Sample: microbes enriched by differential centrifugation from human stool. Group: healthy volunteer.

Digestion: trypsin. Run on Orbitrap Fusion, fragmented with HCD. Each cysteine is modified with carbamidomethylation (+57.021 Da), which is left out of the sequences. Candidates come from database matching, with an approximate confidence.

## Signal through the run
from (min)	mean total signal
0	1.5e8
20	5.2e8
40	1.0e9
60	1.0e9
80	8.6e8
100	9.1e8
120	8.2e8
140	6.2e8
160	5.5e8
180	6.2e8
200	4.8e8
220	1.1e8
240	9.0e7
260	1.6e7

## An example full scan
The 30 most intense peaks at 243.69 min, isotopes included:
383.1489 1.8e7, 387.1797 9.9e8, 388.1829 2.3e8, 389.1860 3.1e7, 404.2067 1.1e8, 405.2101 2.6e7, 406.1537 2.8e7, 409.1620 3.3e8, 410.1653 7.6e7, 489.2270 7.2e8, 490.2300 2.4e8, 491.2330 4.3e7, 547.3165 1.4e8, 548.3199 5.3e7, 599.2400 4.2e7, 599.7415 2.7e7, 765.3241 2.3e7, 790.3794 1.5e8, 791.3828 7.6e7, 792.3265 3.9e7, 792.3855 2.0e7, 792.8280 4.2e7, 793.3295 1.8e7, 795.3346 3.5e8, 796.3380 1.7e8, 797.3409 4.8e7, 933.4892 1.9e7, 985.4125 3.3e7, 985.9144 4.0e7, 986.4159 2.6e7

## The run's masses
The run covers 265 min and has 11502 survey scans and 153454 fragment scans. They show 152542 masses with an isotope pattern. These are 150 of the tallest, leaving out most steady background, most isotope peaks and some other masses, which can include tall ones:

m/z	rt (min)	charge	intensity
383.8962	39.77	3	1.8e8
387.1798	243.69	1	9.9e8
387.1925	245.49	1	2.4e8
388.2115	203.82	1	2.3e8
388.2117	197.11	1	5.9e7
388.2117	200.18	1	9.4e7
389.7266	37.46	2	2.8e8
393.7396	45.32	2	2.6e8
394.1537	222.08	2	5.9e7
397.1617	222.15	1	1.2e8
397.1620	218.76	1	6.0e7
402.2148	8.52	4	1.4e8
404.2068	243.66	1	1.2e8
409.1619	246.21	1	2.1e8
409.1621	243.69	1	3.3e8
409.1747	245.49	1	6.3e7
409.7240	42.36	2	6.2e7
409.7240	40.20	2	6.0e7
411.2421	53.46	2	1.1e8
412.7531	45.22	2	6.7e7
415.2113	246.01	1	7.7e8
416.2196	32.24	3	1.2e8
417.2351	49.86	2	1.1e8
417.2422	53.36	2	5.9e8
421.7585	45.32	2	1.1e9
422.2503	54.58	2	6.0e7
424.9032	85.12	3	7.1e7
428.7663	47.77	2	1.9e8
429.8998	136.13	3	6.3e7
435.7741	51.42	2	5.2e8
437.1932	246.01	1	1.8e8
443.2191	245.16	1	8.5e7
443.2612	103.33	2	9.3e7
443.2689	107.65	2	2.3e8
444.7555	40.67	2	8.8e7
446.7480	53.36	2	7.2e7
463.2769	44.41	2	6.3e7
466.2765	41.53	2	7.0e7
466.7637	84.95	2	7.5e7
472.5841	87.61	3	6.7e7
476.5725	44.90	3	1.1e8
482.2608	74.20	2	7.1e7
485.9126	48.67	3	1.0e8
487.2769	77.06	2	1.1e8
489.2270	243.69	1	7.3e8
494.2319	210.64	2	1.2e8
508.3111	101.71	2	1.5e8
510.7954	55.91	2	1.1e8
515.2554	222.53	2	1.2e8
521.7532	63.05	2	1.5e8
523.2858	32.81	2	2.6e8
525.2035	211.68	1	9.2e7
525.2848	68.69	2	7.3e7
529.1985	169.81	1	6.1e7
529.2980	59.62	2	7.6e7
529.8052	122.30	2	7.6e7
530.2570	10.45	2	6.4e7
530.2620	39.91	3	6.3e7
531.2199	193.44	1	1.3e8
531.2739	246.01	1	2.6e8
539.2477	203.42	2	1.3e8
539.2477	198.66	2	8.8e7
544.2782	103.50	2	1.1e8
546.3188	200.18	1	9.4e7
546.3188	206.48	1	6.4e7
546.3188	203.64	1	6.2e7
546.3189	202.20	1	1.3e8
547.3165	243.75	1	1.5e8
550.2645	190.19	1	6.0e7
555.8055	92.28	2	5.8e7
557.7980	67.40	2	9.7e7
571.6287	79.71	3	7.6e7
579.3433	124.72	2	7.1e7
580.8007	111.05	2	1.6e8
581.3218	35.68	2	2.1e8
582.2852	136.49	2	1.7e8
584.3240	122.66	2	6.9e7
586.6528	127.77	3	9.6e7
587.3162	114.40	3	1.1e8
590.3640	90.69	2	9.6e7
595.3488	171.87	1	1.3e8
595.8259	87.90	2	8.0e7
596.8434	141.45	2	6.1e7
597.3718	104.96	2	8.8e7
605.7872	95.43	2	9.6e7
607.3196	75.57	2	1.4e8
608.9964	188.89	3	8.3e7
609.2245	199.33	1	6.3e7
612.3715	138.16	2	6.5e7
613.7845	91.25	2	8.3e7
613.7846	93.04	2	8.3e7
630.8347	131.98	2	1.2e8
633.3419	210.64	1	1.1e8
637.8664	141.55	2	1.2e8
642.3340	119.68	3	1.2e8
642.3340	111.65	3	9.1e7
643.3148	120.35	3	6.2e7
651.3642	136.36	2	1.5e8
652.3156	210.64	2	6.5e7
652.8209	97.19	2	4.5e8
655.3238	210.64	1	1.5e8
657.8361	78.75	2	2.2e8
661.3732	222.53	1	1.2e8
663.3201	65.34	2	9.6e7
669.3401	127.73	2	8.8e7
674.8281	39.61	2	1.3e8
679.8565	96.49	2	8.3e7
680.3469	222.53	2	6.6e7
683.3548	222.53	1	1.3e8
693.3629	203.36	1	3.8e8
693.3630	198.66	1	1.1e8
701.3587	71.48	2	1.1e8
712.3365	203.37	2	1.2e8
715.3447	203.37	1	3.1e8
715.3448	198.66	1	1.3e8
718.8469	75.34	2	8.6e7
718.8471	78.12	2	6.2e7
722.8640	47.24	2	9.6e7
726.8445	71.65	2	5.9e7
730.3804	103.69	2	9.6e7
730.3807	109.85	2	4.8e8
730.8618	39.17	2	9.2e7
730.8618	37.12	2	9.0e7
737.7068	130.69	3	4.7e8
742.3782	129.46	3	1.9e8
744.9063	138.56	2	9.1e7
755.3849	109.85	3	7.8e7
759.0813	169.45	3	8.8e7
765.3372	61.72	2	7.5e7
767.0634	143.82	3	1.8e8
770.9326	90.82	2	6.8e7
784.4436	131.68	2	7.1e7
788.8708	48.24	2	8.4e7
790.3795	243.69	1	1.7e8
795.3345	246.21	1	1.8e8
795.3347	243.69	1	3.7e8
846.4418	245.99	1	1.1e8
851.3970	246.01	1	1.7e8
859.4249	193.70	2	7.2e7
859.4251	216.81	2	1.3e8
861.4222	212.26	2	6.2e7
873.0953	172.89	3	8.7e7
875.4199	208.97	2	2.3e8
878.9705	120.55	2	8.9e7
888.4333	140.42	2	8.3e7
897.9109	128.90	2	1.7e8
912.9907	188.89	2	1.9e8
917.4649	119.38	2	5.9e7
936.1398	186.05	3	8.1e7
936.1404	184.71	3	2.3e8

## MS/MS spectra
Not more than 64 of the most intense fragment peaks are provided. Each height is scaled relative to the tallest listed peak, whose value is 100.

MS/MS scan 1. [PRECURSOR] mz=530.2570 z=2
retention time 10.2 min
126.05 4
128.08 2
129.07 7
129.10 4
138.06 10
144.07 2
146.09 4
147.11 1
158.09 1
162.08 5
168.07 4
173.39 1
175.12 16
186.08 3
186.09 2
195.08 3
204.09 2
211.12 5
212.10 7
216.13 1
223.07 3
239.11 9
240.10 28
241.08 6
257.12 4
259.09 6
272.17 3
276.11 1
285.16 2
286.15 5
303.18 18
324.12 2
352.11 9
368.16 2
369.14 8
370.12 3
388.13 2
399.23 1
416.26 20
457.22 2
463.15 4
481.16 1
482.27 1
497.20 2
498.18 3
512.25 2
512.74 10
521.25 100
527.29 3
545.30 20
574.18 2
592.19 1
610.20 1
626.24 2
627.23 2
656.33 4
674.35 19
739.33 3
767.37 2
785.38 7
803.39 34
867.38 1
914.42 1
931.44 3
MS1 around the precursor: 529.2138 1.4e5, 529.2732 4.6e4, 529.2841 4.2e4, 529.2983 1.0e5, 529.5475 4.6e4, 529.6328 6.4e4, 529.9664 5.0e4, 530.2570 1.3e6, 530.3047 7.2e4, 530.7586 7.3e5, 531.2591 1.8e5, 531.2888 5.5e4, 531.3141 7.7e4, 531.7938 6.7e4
Putative IDs:
1) QQEEELQR (confidence 99%)
Annotated peaks: y1 175.12, y2 303.18, y3 416.26, y4 545.30, y5 674.35, y6 803.39, y7 931.44, b2 257.12, y1-NH3 158.09, y2-NH3 286.15, y3-NH3 399.23, y4-H2O 527.29, y5-H2O 656.33, y6-H2O 785.38, y7-NH3 914.42, y7-H2O 2+ 457.22, b2-H2O 239.11, b2-NH3 240.10, b3-H2O 368.16, b3-NH3 369.14, b4-H2O 497.20, b4-NH3 498.18, b5-H2O 626.24, b6-H2O 739.33, b7-H2O 867.38, p-H2O 2+ 521.25, int(EE-H2O) 241.08, int(EE) 259.09, int(EEE-H2O) 370.12, int(EEE) 388.13

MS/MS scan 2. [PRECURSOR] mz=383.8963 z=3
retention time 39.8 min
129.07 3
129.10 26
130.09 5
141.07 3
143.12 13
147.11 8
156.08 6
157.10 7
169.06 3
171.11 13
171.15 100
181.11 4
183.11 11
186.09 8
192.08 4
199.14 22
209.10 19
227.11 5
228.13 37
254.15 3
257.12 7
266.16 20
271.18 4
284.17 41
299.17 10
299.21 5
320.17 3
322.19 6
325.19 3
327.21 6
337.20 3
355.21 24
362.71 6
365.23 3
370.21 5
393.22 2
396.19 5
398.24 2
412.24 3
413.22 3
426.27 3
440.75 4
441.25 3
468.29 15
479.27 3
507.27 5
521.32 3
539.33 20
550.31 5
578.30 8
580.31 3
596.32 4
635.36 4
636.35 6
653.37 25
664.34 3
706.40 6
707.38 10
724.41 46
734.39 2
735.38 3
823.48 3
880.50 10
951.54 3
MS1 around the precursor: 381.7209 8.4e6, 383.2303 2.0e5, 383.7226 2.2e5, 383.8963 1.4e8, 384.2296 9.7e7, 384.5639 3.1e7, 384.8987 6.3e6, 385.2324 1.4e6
Putative IDs:
1) VVAGVANALAHK (confidence 99%)
Annotated peaks: y1 147.11, y2 284.17, y3 355.21, y4 468.29, y5 539.33, y6 653.37, y7 724.41, y7 2+ 362.71, y8 823.48, y8 2+ 412.24, y9 880.50, y9 2+ 440.75, y10 951.54, b2 199.14, b4 327.21, b5 426.27, y1-H2O 129.10, y1-NH3 130.09, y2-H2O 266.16, y3-H2O 337.20, y6-NH3 636.35, y7-NH3 707.38, a2 171.15, a4 299.21, int(AG) 129.07, int(VA-CO) 143.12, int(GV) 157.10, int(VA) 171.11, int(AH-CO) 181.11, int(AN) 186.09, int(AH) 209.10, int(VAG) 228.13, int(ANA) 257.12, int(NAL) 299.17, int(LAH) 322.19, int(ANAL) 370.21, int(ALAH) 393.22

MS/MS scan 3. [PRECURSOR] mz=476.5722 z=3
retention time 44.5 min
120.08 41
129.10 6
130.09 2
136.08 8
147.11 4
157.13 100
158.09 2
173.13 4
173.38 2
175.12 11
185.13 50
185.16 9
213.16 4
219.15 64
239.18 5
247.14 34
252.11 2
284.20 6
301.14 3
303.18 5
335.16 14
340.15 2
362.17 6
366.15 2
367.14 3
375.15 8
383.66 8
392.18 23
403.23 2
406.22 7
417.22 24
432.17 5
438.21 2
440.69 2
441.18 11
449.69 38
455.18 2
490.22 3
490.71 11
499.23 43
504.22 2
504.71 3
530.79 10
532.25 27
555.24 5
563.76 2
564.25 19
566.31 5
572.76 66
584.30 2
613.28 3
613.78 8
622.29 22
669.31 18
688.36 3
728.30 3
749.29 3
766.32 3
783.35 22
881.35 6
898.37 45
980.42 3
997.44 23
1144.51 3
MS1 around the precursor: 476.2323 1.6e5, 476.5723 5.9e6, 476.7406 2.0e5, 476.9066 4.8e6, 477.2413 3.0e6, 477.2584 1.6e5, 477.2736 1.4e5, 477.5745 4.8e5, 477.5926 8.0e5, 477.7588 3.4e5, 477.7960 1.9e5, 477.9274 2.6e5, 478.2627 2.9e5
Putative IDs:
1) ALVFVDNHDNQR (confidence 99%)
Annotated peaks: y1 175.12, y2 303.18, y3 417.22, y4 532.25, y5 669.31, y5 2+ 335.16, y6 783.35, y6 2+ 392.18, y7 898.37, y7 2+ 449.69, y8 997.44, y8 2+ 499.23, y9 1144.51, y9 2+ 572.76, y10 2+ 622.29, b2 185.13, b3 284.20, y1-NH3 158.09, y6-NH3 766.32, y6-NH3 2+ 383.66, y7-NH3 881.35, y7-H2O 2+ 440.69, y7-NH3 2+ 441.18, y8-NH3 980.42, y8-H2O 2+ 490.22, y8-NH3 2+ 490.71, y9-H2O 2+ 563.76, y9-NH3 2+ 564.25, y10-NH3 2+ 613.78, a2 157.13, int(LV-CO) 185.16, int(LV) 213.16, int(VF-CO) 219.15, int(VF) 247.14, int(NH) 252.11, int(FVD) 362.17, int(DNH) 367.14, F immonium 120.08

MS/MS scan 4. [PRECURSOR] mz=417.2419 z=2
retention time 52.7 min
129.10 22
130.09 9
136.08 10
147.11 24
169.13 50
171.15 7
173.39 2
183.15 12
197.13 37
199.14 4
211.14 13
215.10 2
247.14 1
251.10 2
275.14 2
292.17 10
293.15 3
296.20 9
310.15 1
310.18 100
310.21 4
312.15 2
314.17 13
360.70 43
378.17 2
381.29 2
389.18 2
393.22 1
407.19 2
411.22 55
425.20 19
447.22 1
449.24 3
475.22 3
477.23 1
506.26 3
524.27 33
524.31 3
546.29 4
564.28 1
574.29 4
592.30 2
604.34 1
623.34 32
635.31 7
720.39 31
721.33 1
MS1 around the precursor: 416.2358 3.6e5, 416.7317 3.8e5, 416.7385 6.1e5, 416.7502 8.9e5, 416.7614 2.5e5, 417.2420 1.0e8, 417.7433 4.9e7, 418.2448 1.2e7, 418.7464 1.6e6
Putative IDs:
1) LPVVDYK (confidence 99%)
Annotated peaks: y1 147.11, y2 310.18, y3 425.20, y4 524.27, y5 623.34, y6 720.39, y6 2+ 360.70, b2 211.14, b3 310.21, b5 524.31, y1-H2O 129.10, y1-NH3 130.09, y2-H2O 292.17, y2-NH3 293.15, y3-H2O 407.19, y4-H2O 506.26, a2 183.15, int(PV-CO) 169.13, int(VV-CO) 171.15, int(PV) 197.13, int(VV) 199.14, int(VD) 215.10, int(PVV) 296.20, int(VVD) 314.17, int(VDY) 378.17, int(PVVD) 411.22, int(VVDY) 477.23, int(PVVDY) 574.29, Y immonium 136.08

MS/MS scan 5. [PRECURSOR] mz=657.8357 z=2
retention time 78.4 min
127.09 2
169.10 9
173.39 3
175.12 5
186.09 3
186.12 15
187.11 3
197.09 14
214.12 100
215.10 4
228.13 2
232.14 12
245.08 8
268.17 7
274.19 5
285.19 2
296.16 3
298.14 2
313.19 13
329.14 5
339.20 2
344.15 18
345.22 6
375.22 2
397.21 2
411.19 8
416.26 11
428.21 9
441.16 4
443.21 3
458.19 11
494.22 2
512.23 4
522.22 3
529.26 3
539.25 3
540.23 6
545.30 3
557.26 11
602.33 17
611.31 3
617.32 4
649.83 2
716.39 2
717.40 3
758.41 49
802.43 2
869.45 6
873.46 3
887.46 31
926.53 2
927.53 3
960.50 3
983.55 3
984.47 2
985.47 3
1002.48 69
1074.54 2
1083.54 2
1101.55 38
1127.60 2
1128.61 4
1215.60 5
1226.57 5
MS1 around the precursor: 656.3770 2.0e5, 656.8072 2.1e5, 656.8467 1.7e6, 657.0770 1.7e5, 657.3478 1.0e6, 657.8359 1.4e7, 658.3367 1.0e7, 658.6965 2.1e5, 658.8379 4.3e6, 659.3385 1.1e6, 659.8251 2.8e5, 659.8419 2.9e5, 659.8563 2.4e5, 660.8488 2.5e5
Putative IDs:
1) VNVDEVGGEALGR (confidence 99%)
Annotated peaks: y1 175.12, y2 232.14, y3 345.22, y4 416.26, y5 545.30, y6 602.33, y8 758.41, y9 887.46, y10 1002.48, y11 1101.55, y12 1215.60, b2 214.12, b3 313.19, b4 428.21, b5 557.26, b11 1083.54, y9-H2O 869.45, y10-H2O 984.47, b2-NH3 197.09, b3-NH3 296.16, b4-NH3 411.19, b5-H2O 539.25, b5-NH3 540.23, a2 186.12, a3 285.19, a5 529.26, int(VD-CO) 187.11, int(VD) 215.10, int(DE) 245.08, int(NVD) 329.14, int(VDE) 344.15, int(VDEV) 443.21, int(NVDE) 458.19, y10-H2O iso1 985.47

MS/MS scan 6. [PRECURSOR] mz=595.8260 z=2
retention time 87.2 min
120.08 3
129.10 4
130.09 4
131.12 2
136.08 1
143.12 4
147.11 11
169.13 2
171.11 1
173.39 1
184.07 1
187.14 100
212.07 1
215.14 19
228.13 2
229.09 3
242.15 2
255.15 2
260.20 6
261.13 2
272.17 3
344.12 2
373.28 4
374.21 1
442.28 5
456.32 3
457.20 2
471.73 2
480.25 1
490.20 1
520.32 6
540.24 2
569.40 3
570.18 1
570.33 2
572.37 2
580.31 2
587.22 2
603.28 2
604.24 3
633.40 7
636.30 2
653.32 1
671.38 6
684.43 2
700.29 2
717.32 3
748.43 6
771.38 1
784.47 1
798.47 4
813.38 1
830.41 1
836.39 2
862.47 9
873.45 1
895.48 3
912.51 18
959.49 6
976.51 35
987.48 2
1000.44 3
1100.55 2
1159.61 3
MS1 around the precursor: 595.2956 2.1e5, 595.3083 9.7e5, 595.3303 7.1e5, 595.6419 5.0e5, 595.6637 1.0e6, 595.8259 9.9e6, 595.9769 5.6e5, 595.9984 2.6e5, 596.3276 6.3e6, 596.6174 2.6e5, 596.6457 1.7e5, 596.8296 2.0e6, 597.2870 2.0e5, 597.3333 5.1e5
Putative IDs:
1) TLNNDIM[+15.9949]LIK (confidence 99%)
Annotated peaks: y1 147.11, y2 260.20, y3 373.28, y4 520.32, y5 633.40, y6 748.43, y7 862.47, y8 976.51, b2 215.14, y1-H2O 129.10, y1-NH3 130.09, y4-CH4SO 456.32, y5-CH4SO 569.40, y6-CH4SO 684.43, y7-CH4SO 798.47, y8-CH4SO 912.51, y8-NH3 959.49, y8-NH3 2+ 480.25, b5-H2O 540.24, b6-H2O 653.32, a2 187.14, int(LN) 228.13, int(NN) 229.09, int(IM[+15.9949]) 261.13, int(NND) 344.12, int(IM[+15.9949]L) 374.21, int(LNND) 457.20, int(NDIM[+15.9949]) 490.20

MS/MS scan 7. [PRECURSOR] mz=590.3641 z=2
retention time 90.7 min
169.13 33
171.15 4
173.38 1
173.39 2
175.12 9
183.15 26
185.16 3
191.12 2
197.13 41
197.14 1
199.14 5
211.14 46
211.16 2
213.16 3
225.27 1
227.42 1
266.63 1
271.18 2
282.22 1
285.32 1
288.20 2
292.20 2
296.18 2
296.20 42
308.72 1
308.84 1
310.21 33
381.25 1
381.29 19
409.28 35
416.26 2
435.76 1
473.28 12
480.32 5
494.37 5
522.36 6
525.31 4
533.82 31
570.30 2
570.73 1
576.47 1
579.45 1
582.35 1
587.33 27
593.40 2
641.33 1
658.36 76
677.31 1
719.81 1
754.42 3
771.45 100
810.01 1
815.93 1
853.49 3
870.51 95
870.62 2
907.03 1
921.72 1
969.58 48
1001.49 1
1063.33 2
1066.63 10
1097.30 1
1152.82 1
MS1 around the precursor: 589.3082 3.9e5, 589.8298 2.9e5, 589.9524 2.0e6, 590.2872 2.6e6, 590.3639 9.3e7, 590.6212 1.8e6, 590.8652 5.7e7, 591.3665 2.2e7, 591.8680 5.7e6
Putative IDs:
1) LPVVLANGQIR (confidence 99%)
Annotated peaks: y1 175.12, y2 288.20, y3 416.26, y4 473.28, y5 587.33, y6 658.36, y7 771.45, y8 870.51, y8 2+ 435.76, y9 969.58, y10 1066.63, y10 2+ 533.82, b2 211.14, b3 310.21, b4 409.28, b5 522.36, b6 593.40, y2-NH3 271.18, y5-NH3 570.30, y6-NH3 641.33, y7-NH3 754.42, y8-NH3 853.49, y10-NH3 2+ 525.31, b3-H2O 292.20, a2 183.15, a3 282.22, a4 381.29, a5 494.37, int(PV-CO) 169.13, int(VV-CO) 171.15, int(VL-CO) 185.16, int(PV) 197.13, int(VV) 199.14, int(VL) 213.16, int(PVV) 296.20, int(PVVLA) 480.32

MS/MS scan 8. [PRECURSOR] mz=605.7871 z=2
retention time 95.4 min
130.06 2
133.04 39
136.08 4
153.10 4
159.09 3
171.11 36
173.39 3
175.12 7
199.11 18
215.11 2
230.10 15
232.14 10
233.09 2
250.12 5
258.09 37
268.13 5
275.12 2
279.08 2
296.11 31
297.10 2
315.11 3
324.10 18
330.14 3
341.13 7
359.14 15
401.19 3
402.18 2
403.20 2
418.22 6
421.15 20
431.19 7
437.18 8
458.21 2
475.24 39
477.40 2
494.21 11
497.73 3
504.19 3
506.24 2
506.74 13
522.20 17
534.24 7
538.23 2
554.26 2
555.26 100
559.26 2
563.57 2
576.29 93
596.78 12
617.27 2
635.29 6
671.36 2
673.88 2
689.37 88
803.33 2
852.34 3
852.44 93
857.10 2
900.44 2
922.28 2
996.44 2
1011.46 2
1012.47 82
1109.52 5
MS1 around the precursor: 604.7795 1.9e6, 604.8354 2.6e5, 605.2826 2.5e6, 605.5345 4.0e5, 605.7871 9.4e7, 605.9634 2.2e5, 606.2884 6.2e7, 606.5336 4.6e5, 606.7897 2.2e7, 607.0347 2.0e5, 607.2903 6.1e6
Putative IDs:
1) TPCYITGWGR (confidence 99%)
Annotated peaks: y1 175.12, y2 232.14, y3 418.22, y4 475.24, y5 576.29, y6 689.37, y7 852.44, y8 1012.47, y8 2+ 506.74, y9 1109.52, y9 2+ 555.26, b2 199.11, b3 359.14, b4 522.20, b5 635.29, y2-NH3 215.11, y3-NH3 401.19, y4-NH3 458.21, y5-NH3 559.26, y6-H2O 671.36, y8-H2O 2+ 497.73, b3-H2O 341.13, b4-H2O 504.19, b5-H2O 617.27, a2 171.11, a4 494.21, p-H2O 2+ 596.78, int(PC-CO) 230.10, int(PC) 258.09, int(CY-CO) 296.11, int(CY) 324.10, int(TGWG) 402.18, int(PCY) 421.15, int(CYI) 437.18, int(PCYI) 534.24, int(CYIT) 538.23, C(cam) immonium 133.04, Y immonium 136.08, W immonium 159.09

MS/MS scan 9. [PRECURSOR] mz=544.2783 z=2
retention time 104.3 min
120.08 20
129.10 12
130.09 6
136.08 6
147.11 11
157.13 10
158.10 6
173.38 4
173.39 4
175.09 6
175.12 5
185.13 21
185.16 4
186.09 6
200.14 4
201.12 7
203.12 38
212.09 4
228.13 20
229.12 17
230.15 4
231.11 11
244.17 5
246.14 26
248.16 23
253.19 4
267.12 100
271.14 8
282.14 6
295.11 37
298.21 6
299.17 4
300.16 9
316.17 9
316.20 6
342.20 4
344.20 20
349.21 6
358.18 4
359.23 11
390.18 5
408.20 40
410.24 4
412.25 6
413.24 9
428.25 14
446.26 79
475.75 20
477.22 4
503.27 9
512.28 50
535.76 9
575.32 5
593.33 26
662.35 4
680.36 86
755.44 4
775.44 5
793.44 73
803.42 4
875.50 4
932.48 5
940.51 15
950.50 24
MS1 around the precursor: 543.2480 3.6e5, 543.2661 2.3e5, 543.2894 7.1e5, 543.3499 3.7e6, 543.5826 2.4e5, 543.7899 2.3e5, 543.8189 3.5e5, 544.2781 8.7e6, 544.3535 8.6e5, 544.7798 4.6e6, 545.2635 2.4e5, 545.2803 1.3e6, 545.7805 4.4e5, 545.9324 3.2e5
Putative IDs:
1) M[+15.9949]FLSFPTTK (confidence 99%)
Annotated peaks: y1 147.11, y2 248.16, y3 349.21, y4 446.26, y5 593.33, y6 680.36, y7 793.44, y8 940.51, b2 295.11, b3 408.20, y1-H2O 129.10, y1-NH3 130.09, y2-H2O 230.15, y4-H2O 428.25, y5-H2O 575.32, y6-H2O 662.35, y7-H2O 775.44, b2-CH4SO 231.11, b3-CH4SO 344.20, b3-H2O 390.18, b4-H2O 477.22, a2 267.12, p-CH4SO 2+ 512.28, p-NH3 2+ 535.76, int(LS) 201.12, int(PTT-H2O) 282.14, int(PTT) 300.16, F immonium 120.08

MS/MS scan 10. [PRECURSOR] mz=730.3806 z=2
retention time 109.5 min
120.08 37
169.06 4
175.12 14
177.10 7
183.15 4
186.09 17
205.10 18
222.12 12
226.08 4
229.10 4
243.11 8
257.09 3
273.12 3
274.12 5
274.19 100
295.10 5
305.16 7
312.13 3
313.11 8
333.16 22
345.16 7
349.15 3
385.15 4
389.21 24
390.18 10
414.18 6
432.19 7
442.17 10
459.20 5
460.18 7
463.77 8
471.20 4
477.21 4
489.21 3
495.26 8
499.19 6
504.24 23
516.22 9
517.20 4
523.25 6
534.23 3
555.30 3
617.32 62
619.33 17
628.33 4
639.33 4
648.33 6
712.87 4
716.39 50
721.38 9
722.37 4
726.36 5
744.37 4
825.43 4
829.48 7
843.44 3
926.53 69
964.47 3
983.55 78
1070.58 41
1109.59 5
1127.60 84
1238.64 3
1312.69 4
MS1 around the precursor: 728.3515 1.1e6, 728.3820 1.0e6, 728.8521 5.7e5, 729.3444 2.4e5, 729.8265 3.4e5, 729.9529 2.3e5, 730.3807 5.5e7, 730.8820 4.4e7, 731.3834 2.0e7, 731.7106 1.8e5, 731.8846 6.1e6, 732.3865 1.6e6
Putative IDs:
1) FGQGSGPIVLDDVR (confidence 99%)
Annotated peaks: y1 175.12, y2 274.19, y3 389.21, y4 504.24, y5 617.32, y6 716.39, y7 829.48, y8 926.53, y8 2+ 463.77, y9 983.55, y10 1070.58, y11 1127.60, y12 2+ 628.33, y13 1312.69, b2 205.10, b3 333.16, b4 390.18, b5 477.21, b6 534.23, b8 744.37, b9 843.44, y11-H2O 1109.59, y11-H2O 2+ 555.30, y12-NH3 1238.64, y12-H2O 2+ 619.33, y13-NH3 2+ 648.33, b5-H2O 459.20, b5-NH3 460.18, b6-H2O 516.22, b6-NH3 517.20, b8-H2O 726.36, b9-H2O 825.43, a2 177.10, a3 305.16, p-H2O 2+ 721.38, int(GQ) 186.09, int(GQG) 243.11, int(QGS) 273.12, F immonium 120.08

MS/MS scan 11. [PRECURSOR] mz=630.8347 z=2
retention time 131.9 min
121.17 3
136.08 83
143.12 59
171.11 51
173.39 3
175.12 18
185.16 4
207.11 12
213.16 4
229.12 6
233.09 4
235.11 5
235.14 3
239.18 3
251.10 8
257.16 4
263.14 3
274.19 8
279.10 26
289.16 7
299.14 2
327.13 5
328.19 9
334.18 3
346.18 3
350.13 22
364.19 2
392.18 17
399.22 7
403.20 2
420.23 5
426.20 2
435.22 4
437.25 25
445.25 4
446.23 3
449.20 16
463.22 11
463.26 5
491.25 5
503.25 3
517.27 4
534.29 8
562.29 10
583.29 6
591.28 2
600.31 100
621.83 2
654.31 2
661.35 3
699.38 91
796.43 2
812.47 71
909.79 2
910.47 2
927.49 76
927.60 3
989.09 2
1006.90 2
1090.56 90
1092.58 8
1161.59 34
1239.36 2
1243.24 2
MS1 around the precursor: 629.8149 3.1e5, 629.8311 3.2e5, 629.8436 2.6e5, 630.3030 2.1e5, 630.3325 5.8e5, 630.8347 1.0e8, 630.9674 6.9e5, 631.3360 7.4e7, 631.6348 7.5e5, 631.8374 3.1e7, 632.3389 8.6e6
Putative IDs:
1) VAYDLVYYVR (confidence 99%)
Annotated peaks: y1 175.12, y2 274.19, y3 437.25, y4 600.31, y5 699.38, y6 812.47, y7 927.49, y8 1090.56, y9 1161.59, b2 171.11, b3 334.18, b4 449.20, b5 562.29, b6 661.35, y2-NH3 257.16, y3-NH3 420.23, y4-NH3 583.29, y7-NH3 910.47, a2 143.12, a5 534.29, p-H2O 2+ 621.83, int(LV-CO) 185.16, int(AY-CO) 207.11, int(LV) 213.16, int(DL) 229.12, int(AY) 235.11, int(VY-CO) 235.14, int(YD-CO) 251.10, int(VY) 263.14, int(YD) 279.10, int(YY-CO) 299.14, int(YY) 327.13, int(DLV) 328.19, int(AYD) 350.13, int(YDL) 392.18, int(VYY) 426.20, int(AYDL) 463.22, int(YDLV) 491.25, Y immonium 136.08

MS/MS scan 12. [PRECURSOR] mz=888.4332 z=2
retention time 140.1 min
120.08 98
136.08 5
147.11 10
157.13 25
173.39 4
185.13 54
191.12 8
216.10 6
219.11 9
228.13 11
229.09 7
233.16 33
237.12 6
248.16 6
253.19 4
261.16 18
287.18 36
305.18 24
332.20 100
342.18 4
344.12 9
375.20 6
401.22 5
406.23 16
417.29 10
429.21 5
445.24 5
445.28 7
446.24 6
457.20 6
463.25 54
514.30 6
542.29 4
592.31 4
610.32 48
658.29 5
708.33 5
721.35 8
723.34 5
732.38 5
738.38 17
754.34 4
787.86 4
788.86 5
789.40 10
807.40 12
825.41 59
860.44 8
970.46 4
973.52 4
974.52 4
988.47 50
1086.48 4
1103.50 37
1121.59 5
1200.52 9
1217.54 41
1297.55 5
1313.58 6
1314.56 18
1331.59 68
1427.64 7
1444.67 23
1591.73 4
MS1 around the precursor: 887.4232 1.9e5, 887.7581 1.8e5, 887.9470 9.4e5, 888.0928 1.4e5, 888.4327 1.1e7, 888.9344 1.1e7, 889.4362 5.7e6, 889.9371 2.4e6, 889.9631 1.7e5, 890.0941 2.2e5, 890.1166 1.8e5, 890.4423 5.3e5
Putative IDs:
1) LAFLNNDYSQFGTGTK (confidence 99%)
Annotated peaks: y1 147.11, y2 248.16, y3 305.18, y4 406.23, y5 463.25, y6 610.32, y7 738.38, y8 825.41, y9 988.47, y10 1103.50, y11 1217.54, y12 1331.59, y13 1444.67, y14 1591.73, b2 185.13, b3 332.20, b4 445.28, y5-H2O 445.24, y6-H2O 592.31, y7-NH3 721.35, y8-H2O 807.40, y9-H2O 970.46, y10-NH3 1086.48, y11-NH3 1200.52, y12-H2O 1313.58, y12-NH3 1314.56, y13-NH3 1427.64, y14-NH3 2+ 787.86, b5-NH3 542.29, a2 157.13, a4 417.29, int(AF-CO) 191.12, int(SQ) 216.10, int(AF) 219.11, int(LN) 228.13, int(NN) 229.09, int(FL-CO) 233.16, int(FL) 261.16, int(LNN) 342.18, int(NND) 344.12, int(FLN) 375.20, int(AFLN) 446.24, int(LNND) 457.20, F immonium 120.08, Y immonium 136.08

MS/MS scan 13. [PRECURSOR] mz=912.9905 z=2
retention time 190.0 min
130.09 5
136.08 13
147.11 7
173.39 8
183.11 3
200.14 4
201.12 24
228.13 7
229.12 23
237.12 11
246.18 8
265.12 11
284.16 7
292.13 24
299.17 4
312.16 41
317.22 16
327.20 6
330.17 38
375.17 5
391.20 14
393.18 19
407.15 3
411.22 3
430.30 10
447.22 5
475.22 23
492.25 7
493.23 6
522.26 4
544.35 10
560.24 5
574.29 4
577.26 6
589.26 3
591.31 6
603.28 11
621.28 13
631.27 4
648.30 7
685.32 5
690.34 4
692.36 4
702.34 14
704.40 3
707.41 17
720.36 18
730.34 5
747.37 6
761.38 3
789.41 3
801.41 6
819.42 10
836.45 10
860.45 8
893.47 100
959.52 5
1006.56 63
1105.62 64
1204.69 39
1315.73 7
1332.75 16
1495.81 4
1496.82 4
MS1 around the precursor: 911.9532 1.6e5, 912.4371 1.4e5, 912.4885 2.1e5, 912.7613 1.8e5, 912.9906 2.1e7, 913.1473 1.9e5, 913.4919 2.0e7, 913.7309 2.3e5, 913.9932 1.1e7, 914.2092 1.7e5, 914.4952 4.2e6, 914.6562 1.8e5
Putative IDs:
1) DLTYQVVLGEYNLAVK (confidence 99%)
Annotated peaks: y1 147.11, y2 246.18, y3 317.22, y4 430.30, y5 544.35, y6 707.41, y7 836.45, y8 893.47, y9 1006.56, y10 1105.62, y11 1204.69, y12 1332.75, y13 1495.81, b2 229.12, b3 330.17, b4 493.23, b5 621.28, b6 720.36, b7 819.42, y1-NH3 130.09, y12-NH3 1315.73, b3-H2O 312.16, b4-H2O 475.22, b5-H2O 603.28, b6-H2O 702.34, b7-H2O 801.41, a2 201.12, a6 692.36, int(QV-CO) 200.14, int(QV) 228.13, int(TY-CO) 237.12, int(TY) 265.12, int(YQ) 292.13, int(NLA) 299.17, int(QVV) 327.20, int(TYQ-H2O) 375.17, int(YQV) 391.20, int(TYQ) 393.18, int(EYN) 407.15, int(TYQV) 492.25, Y immonium 136.08, y13 iso1 1496.82

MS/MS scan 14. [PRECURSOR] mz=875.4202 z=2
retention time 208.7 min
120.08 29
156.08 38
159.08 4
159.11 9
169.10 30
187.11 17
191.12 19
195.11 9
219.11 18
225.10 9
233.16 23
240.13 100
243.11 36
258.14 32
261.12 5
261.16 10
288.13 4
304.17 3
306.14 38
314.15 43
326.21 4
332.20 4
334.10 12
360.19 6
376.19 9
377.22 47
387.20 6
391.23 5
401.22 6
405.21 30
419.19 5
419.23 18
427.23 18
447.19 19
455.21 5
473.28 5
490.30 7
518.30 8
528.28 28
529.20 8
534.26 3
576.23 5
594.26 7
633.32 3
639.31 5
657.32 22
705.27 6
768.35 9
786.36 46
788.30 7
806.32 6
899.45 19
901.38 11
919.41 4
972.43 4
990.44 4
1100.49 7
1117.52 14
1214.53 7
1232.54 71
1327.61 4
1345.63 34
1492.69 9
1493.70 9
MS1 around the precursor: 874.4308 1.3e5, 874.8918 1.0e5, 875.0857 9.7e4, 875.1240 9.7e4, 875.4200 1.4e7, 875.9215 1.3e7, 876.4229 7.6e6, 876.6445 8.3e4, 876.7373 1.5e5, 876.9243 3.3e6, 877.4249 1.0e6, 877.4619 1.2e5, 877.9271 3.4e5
Putative IDs:
1) VSAFIDW[+31.9898]IEETIASH (confidence 90%)
Annotated peaks: y1 156.08, y2 243.11, y3 314.15, y4 427.23, y5 528.28, y6 657.32, y7 786.36, y8 899.45, y9 1117.52, y10 1232.54, y11 1345.63, y12 1492.69, b2 187.11, b3 258.14, b4 405.21, b5 518.30, b6 633.32, y2-H2O 225.10, y6-H2O 639.31, y7-H2O 768.35, y10-H2O 1214.53, y11-H2O 1327.61, b2-H2O 169.10, b3-H2O 240.13, b4-H2O 387.20, a2 159.11, a4 377.22, a5 490.30, int(SA) 159.08, int(AF-CO) 191.12, int(AF) 219.11, int(FI-CO) 233.16, int(FI) 261.16, int(SAF-H2O) 288.13, int(SAF) 306.14, int(AFI) 332.20, int(DW[+31.9898]) 334.10, int(FID) 376.19, int(SAFI) 419.23, int(IDW[+31.9898]) 447.19, int(DW[+31.9898]IE) 576.23, int(FIDW[+31.9898]) 594.26, F immonium 120.08, y12 iso1 1493.70

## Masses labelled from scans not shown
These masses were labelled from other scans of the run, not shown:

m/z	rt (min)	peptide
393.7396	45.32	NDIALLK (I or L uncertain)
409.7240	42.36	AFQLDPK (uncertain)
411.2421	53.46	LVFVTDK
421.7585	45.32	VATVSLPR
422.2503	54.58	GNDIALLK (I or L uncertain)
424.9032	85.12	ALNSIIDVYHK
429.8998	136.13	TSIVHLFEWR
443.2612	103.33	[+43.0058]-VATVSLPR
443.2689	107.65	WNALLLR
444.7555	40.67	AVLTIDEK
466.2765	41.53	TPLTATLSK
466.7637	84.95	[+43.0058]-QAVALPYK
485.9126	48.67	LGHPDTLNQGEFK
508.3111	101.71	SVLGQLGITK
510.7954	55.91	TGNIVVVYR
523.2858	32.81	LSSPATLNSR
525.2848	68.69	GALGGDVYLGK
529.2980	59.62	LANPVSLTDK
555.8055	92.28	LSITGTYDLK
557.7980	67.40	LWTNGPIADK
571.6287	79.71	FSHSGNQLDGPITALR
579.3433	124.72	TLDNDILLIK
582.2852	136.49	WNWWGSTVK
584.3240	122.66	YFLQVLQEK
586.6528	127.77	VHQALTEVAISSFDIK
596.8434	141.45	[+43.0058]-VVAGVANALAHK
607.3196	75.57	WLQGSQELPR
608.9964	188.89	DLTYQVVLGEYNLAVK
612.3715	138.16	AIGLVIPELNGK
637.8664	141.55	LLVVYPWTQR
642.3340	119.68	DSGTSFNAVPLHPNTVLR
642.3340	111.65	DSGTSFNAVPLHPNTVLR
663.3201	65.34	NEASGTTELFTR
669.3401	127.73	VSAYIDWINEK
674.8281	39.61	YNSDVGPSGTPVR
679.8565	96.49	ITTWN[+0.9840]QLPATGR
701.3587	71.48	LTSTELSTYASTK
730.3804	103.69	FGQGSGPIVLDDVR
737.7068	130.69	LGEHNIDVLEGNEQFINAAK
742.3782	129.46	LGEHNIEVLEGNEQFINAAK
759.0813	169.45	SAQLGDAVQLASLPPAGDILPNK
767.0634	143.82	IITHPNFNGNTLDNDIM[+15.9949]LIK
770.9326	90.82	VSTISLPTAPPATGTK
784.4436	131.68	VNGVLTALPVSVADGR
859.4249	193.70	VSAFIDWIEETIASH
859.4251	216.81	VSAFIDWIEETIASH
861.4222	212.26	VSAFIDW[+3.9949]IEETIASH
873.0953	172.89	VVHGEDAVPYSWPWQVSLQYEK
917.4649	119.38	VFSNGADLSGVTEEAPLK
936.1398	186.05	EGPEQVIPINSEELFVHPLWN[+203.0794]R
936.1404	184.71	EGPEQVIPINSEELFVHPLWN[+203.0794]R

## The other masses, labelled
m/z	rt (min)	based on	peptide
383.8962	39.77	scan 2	VVAGVANALAHK
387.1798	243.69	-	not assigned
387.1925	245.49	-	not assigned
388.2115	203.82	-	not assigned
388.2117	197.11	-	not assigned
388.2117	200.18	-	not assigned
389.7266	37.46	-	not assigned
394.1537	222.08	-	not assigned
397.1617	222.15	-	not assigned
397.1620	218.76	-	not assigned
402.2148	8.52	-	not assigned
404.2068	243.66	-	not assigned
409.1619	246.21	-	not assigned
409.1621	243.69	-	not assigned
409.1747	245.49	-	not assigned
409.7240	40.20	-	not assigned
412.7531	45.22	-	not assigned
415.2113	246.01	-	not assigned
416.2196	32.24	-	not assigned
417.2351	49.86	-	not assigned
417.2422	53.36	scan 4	LPVVDYK
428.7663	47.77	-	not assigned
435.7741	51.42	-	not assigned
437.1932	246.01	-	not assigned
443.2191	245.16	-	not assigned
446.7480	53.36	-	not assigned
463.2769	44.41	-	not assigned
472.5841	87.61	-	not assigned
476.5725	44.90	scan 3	ALVFVDNHDNQR
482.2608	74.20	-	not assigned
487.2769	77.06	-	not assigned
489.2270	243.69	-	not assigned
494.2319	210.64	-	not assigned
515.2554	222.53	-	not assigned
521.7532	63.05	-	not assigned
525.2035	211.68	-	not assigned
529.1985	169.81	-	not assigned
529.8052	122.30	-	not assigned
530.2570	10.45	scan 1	QQEEELQR
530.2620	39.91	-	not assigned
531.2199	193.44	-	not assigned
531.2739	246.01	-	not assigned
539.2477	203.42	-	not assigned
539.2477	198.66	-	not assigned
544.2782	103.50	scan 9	M[+15.9949]FLSFPTTK
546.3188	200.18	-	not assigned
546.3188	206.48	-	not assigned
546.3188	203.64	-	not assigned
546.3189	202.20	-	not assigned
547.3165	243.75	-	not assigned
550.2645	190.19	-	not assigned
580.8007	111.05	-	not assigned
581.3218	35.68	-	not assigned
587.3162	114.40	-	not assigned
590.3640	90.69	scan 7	LPVVLANGQIR
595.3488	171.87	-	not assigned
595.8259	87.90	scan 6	TLNNDIM[+15.9949]LIK
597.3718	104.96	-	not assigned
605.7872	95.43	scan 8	TPCYITGWGR
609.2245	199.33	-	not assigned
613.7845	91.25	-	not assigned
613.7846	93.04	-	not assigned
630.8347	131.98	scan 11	VAYDLVYYVR
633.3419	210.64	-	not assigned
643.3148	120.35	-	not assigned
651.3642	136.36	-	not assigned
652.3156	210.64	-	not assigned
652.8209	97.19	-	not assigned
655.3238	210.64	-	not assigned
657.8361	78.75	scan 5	VNVDEVGGEALGR
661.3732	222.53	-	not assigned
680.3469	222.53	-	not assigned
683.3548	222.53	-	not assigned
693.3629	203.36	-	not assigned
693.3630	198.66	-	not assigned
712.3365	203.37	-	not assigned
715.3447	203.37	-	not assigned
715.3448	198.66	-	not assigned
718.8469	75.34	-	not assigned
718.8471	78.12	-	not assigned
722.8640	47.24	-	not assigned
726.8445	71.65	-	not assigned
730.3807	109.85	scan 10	FGQGSGPIVLDDVR
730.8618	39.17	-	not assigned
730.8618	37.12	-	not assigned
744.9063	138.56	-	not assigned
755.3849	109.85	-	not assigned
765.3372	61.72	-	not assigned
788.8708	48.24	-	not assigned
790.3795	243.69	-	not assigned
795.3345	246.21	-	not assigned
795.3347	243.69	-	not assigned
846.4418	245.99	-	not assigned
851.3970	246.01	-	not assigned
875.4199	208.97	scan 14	VSAFIDW[+31.9898]IEETIASH
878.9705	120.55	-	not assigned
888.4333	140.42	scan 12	LAFLNNDYSQFGTGTK
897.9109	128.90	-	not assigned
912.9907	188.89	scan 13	DLTYQVVLGEYNLAVK